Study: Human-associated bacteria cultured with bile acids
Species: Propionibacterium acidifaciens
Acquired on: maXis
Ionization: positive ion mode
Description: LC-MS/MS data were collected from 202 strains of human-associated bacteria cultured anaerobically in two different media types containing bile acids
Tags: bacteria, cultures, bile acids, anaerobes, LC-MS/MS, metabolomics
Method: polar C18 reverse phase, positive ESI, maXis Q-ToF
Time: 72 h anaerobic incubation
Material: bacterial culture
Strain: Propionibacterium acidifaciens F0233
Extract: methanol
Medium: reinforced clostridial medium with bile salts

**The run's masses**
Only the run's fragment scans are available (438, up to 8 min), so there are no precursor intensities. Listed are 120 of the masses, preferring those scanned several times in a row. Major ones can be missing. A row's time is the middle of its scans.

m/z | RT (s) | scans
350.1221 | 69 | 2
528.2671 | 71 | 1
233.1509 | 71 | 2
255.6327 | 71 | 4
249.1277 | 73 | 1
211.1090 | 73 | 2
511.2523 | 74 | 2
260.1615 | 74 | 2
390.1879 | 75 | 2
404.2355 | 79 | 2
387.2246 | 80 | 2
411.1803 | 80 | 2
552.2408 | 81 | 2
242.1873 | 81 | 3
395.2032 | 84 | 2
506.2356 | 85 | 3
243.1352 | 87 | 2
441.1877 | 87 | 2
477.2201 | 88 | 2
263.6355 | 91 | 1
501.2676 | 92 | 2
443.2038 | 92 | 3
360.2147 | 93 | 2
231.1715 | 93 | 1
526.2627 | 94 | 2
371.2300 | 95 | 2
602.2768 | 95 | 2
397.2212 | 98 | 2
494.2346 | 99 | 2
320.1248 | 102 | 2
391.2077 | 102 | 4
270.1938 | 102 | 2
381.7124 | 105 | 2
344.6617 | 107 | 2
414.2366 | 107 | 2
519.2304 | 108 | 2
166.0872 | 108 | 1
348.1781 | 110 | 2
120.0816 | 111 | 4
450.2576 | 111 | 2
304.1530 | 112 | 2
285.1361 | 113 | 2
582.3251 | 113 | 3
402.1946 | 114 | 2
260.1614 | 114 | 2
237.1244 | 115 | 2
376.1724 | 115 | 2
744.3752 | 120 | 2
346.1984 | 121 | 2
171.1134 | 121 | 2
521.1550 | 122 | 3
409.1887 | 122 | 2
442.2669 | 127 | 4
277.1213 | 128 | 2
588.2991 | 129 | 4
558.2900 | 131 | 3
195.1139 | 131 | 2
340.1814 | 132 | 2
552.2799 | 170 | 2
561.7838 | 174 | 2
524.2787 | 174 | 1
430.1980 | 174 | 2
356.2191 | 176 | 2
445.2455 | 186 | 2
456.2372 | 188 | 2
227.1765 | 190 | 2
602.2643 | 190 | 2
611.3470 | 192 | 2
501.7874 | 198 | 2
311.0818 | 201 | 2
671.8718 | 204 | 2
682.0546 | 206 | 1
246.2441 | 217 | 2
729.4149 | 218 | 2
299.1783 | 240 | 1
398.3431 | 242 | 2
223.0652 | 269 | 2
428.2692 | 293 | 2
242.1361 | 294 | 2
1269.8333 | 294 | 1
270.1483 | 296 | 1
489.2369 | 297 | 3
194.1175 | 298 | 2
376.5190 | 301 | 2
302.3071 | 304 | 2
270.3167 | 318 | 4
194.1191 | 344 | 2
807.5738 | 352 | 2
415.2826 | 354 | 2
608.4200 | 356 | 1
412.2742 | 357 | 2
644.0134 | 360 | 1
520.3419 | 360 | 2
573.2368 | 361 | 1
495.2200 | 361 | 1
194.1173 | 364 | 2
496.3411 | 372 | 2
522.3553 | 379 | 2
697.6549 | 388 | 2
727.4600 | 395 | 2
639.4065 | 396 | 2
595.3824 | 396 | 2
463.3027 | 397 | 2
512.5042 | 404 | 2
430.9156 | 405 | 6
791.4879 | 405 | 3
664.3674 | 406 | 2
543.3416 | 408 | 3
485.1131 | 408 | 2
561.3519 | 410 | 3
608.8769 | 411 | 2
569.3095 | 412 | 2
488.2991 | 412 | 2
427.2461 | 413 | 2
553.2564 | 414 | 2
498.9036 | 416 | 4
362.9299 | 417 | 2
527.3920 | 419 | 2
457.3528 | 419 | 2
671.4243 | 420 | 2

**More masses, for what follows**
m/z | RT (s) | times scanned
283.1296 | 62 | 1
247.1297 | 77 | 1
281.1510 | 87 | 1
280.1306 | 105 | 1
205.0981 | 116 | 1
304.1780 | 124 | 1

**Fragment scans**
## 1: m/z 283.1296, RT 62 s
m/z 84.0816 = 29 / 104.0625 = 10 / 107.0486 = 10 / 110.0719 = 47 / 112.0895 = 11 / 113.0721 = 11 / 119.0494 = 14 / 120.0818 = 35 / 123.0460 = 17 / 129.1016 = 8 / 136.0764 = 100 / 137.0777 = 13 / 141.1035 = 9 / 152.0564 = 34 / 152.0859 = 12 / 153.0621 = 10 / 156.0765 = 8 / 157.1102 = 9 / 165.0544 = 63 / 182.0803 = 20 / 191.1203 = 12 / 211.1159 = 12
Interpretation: Tentatively Thr-Tyr, CC(O)C(N)C(=O)NC(Cc1ccc(O)cc1)C(=O)O or a related isomer (C13H18N2O5, [M+H]+). Class: Carboxylic acids and derivatives.
Ranked candidates for C13H18N2O5 [M+H]+: 0.40 Thr-Tyr, CC(O)C(N)C(=O)NC(Cc1ccc(O)cc1)C(=O)O; 0.60 none of these

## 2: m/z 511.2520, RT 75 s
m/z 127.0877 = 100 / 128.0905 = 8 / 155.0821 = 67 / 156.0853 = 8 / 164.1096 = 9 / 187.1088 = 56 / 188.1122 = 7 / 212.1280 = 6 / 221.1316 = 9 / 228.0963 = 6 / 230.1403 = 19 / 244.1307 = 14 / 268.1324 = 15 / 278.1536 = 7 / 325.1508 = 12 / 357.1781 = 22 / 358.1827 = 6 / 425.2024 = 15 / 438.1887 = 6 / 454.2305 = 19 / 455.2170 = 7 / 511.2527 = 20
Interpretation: Tentatively CC(NC(=O)C1CCCN1C(=O)CNC(=O)C1CC(O)CN1C(=O)C1CCCN1C(=O)CN)C(=O)O or a related isomer (C22H34N6O8, [M+H]+). Class: Polypeptides.

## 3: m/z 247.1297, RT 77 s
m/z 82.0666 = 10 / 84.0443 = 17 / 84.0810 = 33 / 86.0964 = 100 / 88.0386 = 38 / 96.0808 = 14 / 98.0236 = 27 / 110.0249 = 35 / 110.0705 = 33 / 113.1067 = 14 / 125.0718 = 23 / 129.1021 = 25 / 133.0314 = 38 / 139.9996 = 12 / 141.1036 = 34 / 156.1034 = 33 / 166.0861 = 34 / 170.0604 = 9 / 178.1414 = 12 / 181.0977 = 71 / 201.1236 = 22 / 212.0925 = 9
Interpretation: [M+H]+ of C10H18N2O5; probably aspartylleucine, CC(C)CC(NC(=O)C(N)CC(=O)O)C(=O)O or a near isomer. Class: Carboxylic acids and derivatives.
Ranked candidates for C10H18N2O5 [M+H]+: 0.36 aspartylleucine, CC(C)CC(NC(=O)C(N)CC(=O)O)C(=O)O; 0.04 Asp-Ile, CCC(C)C(NC(=O)C(N)CC(=O)O)C(=O)O; 0.60 none of these

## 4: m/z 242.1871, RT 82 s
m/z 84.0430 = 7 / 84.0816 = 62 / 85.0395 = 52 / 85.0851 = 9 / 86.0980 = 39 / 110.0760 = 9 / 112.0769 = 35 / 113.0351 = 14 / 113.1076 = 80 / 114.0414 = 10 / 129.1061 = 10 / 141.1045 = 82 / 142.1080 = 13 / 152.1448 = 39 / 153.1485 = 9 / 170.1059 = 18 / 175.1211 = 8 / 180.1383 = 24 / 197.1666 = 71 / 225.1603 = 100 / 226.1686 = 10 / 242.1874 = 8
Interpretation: Losses from the precursor: CH3NO to 197.1666. Ion C12H24N3O2+, likely [M+H]+ of C12H23N3O2; structure open. Class: Carboxylic acids and derivatives.
Ranked candidates for C12H23N3O2 [M+H]+: 0.27 3-(4-aminobutyl)-6-(2-methylpropyl)piperazine-2,5-dione, CC(C)CC1NC(=O)C(CCCCN)NC1=O; 0.08 3-(4-aminobutyl)-6-[(2S)-butan-2-yl]piperazine-2,5-dione, CCC(C)C1NC(=O)C(CCCCN)NC1=O (in silico); 0.65 none of these

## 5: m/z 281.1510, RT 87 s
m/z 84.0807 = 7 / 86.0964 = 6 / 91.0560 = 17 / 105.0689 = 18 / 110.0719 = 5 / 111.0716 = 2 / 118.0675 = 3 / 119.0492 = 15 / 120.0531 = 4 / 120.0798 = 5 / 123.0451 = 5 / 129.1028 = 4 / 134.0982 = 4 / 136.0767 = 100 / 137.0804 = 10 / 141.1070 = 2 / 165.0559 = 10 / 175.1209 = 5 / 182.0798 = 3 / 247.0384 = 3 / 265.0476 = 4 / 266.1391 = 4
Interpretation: Tentatively Tyrosyl-Valine, CC(C)C(NC(=O)C(N)Cc1ccc(O)cc1)C(=O)O or a related isomer (C14H20N2O4, [M+H]+). Class: Carboxylic acids and derivatives.

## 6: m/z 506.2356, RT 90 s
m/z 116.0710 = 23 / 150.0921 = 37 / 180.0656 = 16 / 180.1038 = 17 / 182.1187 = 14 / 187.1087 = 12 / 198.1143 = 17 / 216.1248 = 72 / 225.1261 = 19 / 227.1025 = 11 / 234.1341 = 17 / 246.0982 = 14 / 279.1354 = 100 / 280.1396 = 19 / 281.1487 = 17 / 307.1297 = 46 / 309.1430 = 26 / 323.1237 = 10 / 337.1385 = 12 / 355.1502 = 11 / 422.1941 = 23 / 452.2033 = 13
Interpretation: Ion C21H36N3O11+, likely [M+H]+ of C21H35N3O11; structure open.
Ranked candidates for C21H35N3O11 [M+H]+: 0.13 CC(C)C(NCC(=O)C(O)C(O)C(O)CO)C(=O)NC(CCC(=O)O)C(=O)N1CCCC1C(=O)O (in silico); 0.87 none of these

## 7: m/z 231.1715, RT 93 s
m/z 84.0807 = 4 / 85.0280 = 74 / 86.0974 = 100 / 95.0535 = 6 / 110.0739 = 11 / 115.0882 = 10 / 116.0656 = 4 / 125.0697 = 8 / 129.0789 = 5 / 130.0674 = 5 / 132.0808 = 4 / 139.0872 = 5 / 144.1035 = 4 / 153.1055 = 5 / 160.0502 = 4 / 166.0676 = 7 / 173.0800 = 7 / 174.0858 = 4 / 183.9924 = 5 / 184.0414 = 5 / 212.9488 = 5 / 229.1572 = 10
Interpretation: Tentatively ValylIsoleucine, CCC(C)C(NC(=O)C(N)C(C)C)C(=O)O or a related isomer (C11H22N2O3, [M+H]+). Class: Carboxylic acids and derivatives. A better scan would help confirm this.

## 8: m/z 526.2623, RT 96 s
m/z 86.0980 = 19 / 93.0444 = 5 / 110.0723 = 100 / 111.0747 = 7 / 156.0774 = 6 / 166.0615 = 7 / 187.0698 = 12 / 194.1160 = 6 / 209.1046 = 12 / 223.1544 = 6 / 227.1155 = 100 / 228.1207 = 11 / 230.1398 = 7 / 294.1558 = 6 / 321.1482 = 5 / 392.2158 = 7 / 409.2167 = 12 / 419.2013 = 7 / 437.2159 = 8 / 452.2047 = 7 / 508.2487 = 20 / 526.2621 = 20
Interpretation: Tentatively CC(C)CC(NC(=O)CNC(=O)C(N)CCC(=O)O)C(=O)NC(Cc1cnc[nH]1)C(=O)NC(C)C(=O)O or a related isomer (C22H35N7O8, [M+H]+). Class: Polypeptides.
Ranked candidates for C22H35N7O8 [M+H]+: 0.13 CC(C)CC(NC(=O)CNC(=O)C(N)CCC(=O)O)C(=O)NC(Cc1cnc[nH]1)C(=O)NC(C)C(=O)O; 0.87 none of these

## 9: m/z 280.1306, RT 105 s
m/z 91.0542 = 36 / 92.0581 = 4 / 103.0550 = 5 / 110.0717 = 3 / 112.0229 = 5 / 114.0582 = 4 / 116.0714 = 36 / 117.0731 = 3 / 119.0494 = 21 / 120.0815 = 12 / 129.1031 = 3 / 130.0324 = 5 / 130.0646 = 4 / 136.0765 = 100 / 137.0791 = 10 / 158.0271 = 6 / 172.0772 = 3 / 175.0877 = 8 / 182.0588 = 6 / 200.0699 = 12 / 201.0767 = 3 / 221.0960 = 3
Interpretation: Tentatively asparaginyl-phenylalanine, NC(=O)CC(N)C(=O)NC(Cc1ccccc1)C(=O)O or a related isomer (C13H17N3O4, [M+H]+). Class: Carboxylic acids and derivatives.

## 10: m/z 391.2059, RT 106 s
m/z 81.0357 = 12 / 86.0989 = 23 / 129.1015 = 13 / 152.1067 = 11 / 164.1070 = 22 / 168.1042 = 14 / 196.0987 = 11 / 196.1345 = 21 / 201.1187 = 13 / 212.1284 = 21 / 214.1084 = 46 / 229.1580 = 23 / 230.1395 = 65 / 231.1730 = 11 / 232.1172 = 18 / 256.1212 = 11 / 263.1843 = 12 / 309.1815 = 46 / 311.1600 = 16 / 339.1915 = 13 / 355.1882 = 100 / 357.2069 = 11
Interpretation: Ion C17H31N2O8+, likely [M+H]+ of C17H30N2O8; structure open.

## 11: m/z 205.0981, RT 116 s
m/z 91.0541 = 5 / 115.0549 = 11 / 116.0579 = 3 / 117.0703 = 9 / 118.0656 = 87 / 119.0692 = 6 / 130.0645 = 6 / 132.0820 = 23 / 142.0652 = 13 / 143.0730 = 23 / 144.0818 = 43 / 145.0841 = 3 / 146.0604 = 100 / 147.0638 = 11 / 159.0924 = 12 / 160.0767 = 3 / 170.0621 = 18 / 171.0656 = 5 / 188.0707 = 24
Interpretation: [M+H]+ of Tryptophan (C11H12N2O2); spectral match. NC(Cc1c[nH]c2ccccc12)C(=O)O. (Indoles and derivatives)

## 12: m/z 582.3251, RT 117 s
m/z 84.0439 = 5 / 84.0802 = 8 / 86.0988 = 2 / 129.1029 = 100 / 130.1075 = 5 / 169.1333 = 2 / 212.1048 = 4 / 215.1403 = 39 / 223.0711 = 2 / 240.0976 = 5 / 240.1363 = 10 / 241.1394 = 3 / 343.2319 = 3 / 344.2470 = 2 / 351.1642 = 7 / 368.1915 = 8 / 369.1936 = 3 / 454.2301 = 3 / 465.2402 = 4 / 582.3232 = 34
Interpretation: Ion C26H44N7O8+, likely [M+H]+ of C26H43N7O8; structure open. Class: Polypeptides.

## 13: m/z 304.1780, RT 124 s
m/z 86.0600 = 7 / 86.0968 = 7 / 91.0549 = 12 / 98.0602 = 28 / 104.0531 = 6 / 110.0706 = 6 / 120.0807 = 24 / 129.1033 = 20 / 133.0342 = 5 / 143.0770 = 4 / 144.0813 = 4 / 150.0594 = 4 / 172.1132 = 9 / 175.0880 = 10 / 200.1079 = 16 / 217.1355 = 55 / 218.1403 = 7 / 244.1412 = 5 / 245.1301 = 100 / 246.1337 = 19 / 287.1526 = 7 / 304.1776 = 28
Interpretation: [M+H]+ of C15H21N5O2; probably N=C(N)NCCCC1NC(=O)C(Cc2ccccc2)NC1=O or a near isomer. Class: Carboxylic acids and derivatives.

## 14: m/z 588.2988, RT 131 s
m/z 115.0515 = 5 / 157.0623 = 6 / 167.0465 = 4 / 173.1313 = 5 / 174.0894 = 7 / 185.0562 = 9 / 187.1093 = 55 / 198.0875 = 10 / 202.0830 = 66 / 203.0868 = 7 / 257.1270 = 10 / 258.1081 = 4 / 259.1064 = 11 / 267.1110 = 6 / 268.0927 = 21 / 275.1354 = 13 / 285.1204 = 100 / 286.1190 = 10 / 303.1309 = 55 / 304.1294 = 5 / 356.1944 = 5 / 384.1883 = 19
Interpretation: Ion C24H42N7O10+, likely [M+H]+ of C24H41N7O10; structure open. Class: Carboxylic acids and derivatives.

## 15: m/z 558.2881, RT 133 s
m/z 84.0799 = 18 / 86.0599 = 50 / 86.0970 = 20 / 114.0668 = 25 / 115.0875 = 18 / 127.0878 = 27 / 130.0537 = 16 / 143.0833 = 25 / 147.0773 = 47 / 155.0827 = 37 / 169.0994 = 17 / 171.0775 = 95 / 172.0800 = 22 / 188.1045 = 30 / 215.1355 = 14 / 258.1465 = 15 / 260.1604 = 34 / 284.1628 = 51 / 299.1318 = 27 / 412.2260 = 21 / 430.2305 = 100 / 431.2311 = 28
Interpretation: Ion C23H40N7O9+, likely [M+H]+ of C23H39N7O9; structure open. A better scan would help confirm this.

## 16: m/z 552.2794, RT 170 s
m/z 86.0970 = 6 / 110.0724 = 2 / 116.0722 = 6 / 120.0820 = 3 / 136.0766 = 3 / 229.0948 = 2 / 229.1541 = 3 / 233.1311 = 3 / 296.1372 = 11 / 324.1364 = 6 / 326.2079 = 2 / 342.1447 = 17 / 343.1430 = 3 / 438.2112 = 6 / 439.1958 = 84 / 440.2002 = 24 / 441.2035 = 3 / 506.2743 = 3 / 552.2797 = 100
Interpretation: Ion C27H39N5NaO6+, likely [M+Na]+ of C27H39N5O6; structure open. Class: Polypeptides.
Ranked candidates for C27H39N5O6 [M+Na]+: 0.48 CCC(C)C(NC(=O)C1CCCN1C(=O)C(Cc1ccccc1)NC(=O)C1CCCN1C(=O)CN)C(=O)O; 0.11 CC(C)CC(NC(=O)C1CCCN1C(=O)C(Cc1ccccc1)NC(=O)C1CCCN1C(=O)CN)C(=O)O; 0.41 none of these

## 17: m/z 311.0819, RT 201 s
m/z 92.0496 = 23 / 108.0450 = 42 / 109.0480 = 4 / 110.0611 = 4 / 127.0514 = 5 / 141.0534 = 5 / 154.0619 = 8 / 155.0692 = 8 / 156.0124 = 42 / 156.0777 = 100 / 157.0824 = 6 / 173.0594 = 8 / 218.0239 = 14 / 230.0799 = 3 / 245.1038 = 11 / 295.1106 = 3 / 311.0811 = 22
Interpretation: [M+H]+ of C12H14N4O4S, probably Sulfadimethoxine, COc1cc(NS(=O)(=O)c2ccc(N)cc2)nc(OC)n1. Class: Benzene and substituted derivatives.
Ranked candidates for C12H14N4O4S [M+H]+: 0.79 Sulfadimethoxine, COc1cc(NS(=O)(=O)c2ccc(N)cc2)nc(OC)n1; 0.09 sulphamoprine, COc1cc(OC)nc(NS(=O)(=O)c2ccc(N)cc2)n1; 0.05 Sulfadoxine, COc1ncnc(NS(=O)(=O)c2ccc(N)cc2)c1OC; 0.07 none of these

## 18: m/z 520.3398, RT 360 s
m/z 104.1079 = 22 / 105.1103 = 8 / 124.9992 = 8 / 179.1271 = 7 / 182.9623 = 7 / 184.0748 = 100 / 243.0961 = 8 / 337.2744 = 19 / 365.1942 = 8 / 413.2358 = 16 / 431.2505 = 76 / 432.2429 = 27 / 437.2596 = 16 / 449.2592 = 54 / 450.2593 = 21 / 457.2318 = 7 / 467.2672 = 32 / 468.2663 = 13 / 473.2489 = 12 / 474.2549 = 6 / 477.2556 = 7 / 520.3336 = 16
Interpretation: LPC 18:2, C26H50NO7P, [M+H]+; lysophosphatidylcholine by its class-specific fragments.

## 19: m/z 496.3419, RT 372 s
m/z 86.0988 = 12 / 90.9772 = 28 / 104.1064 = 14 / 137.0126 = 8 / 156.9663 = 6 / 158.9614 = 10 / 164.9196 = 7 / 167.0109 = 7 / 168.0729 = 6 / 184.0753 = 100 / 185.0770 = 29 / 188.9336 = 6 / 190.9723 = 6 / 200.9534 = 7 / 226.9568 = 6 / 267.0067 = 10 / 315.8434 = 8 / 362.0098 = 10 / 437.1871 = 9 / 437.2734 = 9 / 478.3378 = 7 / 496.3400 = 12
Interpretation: Fragments are those of a lysophosphatidylcholine. Mass fits LPC 16:0, C24H50NO7P, as [M+H]+.

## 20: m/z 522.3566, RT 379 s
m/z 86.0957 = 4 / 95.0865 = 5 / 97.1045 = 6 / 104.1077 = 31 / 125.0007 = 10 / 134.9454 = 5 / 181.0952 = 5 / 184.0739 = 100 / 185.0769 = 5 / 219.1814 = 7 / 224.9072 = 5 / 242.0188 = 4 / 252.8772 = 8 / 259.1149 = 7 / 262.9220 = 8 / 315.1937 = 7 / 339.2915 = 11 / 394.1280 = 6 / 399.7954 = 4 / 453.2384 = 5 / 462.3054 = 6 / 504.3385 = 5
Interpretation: LPC 18:1, C26H52NO7P, [M+H]+; lysophosphatidylcholine by its class-specific fragments. The chain is known only by its carbons and double bonds.

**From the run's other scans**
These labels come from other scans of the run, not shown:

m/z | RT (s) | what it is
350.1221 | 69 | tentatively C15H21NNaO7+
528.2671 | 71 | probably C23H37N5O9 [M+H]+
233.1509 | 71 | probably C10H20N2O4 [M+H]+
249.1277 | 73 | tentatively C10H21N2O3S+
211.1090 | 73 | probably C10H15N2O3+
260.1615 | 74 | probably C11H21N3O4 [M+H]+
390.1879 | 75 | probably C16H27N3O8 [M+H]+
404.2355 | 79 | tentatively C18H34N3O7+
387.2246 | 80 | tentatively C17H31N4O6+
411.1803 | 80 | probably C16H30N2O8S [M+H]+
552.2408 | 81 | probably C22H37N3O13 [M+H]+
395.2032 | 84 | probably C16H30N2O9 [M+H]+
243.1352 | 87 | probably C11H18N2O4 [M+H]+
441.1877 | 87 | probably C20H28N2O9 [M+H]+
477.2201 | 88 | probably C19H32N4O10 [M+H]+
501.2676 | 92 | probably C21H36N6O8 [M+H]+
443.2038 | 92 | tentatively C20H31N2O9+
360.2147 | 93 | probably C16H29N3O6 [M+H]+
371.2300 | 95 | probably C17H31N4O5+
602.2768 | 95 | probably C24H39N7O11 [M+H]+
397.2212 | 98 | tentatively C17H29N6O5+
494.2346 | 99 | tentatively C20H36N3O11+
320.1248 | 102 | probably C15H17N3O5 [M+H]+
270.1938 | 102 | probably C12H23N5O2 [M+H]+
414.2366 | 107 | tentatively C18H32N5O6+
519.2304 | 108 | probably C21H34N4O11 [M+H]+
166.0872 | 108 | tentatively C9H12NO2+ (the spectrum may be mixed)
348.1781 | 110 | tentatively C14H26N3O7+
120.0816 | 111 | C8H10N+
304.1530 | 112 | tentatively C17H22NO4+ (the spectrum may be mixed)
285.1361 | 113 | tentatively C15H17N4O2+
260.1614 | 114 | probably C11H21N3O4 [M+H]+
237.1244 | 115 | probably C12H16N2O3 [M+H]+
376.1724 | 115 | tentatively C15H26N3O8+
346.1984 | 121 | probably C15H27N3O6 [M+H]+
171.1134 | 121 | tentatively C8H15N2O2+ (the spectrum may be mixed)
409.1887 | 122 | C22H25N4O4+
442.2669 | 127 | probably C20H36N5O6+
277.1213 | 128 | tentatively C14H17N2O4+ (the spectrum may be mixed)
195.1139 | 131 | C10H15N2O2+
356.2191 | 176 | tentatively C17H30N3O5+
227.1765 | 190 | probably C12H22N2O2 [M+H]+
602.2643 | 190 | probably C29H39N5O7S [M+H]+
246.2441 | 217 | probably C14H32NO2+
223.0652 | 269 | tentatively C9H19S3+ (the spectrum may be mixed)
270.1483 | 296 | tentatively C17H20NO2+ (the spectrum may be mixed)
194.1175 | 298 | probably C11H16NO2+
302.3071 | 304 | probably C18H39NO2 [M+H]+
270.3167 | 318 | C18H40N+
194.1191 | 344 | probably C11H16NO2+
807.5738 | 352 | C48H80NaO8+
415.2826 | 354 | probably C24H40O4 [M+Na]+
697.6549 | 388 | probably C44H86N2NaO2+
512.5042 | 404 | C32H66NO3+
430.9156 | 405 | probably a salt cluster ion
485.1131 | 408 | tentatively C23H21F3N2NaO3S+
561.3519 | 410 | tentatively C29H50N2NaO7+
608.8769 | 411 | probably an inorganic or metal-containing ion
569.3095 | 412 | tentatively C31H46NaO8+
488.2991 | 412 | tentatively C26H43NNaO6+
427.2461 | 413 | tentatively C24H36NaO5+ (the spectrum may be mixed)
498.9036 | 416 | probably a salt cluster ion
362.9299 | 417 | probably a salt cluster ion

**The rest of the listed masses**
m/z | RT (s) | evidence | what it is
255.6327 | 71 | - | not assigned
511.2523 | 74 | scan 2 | tentatively CC(NC(=O)C1CCCN1C(=O)CNC(=O)C1CC(O)CN1C(=O)C1CCCN1C(=O)CN)C(=O)O or an isomer, C22H34N6O8 [M+H]+
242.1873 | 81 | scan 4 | probably C12H23N3O2 [M+H]+
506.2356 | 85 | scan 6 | probably C21H35N3O11 [M+H]+
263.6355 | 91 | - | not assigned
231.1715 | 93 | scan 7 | tentatively ValylIsoleucine or an isomer, C11H22N2O3 [M+H]+
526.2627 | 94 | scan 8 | tentatively CC(C)CC(NC(=O)CNC(=O)C(N)CCC(=O)O)C(=O)NC(Cc1cnc[nH]1)C(=O)NC(C)C(=O)O or an isomer, C22H35N7O8 [M+H]+
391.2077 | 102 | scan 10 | probably C17H30N2O8 [M+H]+
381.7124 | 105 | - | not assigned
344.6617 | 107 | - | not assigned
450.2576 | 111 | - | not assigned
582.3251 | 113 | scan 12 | probably C26H43N7O8 [M+H]+
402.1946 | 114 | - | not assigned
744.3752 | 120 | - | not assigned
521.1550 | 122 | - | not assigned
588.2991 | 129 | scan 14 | probably C24H41N7O10 [M+H]+
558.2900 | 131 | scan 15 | probably C23H39N7O9 [M+H]+
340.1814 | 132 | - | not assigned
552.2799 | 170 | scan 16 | probably C27H39N5O6 [M+Na]+
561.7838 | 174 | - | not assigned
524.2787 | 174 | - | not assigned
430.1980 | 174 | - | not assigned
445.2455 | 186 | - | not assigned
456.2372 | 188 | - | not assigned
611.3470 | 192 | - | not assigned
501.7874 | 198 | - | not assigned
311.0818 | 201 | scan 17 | likely Sulfadimethoxine, C12H14N4O4S [M+H]+, often an added standard
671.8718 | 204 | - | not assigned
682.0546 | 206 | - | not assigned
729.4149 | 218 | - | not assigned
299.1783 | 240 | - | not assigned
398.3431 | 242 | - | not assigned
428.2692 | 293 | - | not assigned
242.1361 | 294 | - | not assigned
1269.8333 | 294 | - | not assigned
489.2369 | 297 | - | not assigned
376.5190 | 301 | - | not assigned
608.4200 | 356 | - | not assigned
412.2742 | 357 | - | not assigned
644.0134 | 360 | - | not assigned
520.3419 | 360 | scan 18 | LPC 18:2, C26H50NO7P [M+H]+
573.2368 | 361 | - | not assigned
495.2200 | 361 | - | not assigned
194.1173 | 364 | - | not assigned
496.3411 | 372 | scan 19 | LPC 16:0, C24H50NO7P [M+H]+
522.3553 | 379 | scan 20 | LPC 18:1, C26H52NO7P [M+H]+
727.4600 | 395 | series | probably a PEG-type polymer or detergent, in a series 44.026 Da apart in neutral mass
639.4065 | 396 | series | probably a PEG-type polymer or detergent, in a series 44.026 Da apart in neutral mass
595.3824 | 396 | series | probably a PEG-type polymer or detergent, in a series 44.026 Da apart in neutral mass
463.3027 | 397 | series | probably a PEG-type polymer or detergent, in a series 44.026 Da apart in neutral mass
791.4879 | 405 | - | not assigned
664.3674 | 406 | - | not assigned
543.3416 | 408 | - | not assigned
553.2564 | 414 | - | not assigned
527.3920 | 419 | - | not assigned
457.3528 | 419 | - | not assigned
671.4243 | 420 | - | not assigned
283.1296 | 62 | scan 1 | tentatively Thr-Tyr or an isomer, C13H18N2O5 [M+H]+
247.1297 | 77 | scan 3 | likely aspartylleucine or an isomer, C10H18N2O5 [M+H]+
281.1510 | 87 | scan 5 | tentatively Tyrosyl-Valine or an isomer, C14H20N2O4 [M+H]+
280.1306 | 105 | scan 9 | tentatively asparaginyl-phenylalanine or an isomer, C13H17N3O4 [M+H]+
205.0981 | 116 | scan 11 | putatively Tryptophan, C11H12N2O2 [M+H]+
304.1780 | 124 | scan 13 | likely N=C(N)NCCCC1NC(=O)C(Cc2ccccc2)NC1=O or an isomer, C15H21N5O2 [M+H]+

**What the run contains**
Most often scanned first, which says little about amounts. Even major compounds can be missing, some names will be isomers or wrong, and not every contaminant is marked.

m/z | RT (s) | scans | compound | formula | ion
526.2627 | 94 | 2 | tentatively CC(C)CC(NC(=O)CNC(=O)C(N)CCC(=O)O)C(=O)NC(Cc1cnc[nH]1)C(=O)NC(C)C(=O)O or an isomer | C22H35N7O8 | [M+H]+
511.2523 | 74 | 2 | tentatively CC(NC(=O)C1CCCN1C(=O)CNC(=O)C1CC(O)CN1C(=O)C1CCCN1C(=O)CN)C(=O)O or an isomer | C22H34N6O8 | [M+H]+
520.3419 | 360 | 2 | LPC 18:2 | C26H50NO7P | [M+H]+
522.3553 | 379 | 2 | LPC 18:1 | C26H52NO7P | [M+H]+
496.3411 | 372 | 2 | LPC 16:0 | C24H50NO7P | [M+H]+
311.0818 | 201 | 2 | likely Sulfadimethoxine, often an added standard | C12H14N4O4S | [M+H]+
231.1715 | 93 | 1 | tentatively ValylIsoleucine or an isomer | C11H22N2O3 | [M+H]+
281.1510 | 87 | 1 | tentatively Tyrosyl-Valine or an isomer | C14H20N2O4 | [M+H]+
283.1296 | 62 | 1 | tentatively Thr-Tyr or an isomer | C13H18N2O5 | [M+H]+
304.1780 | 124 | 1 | likely N=C(N)NCCCC1NC(=O)C(Cc2ccccc2)NC1=O or an isomer | C15H21N5O2 | [M+H]+
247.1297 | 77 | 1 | likely aspartylleucine or an isomer | C10H18N2O5 | [M+H]+
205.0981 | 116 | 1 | putatively Tryptophan | C11H12N2O2 | [M+H]+
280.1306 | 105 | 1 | tentatively asparaginyl-phenylalanine or an isomer | C13H17N3O4 | [M+H]+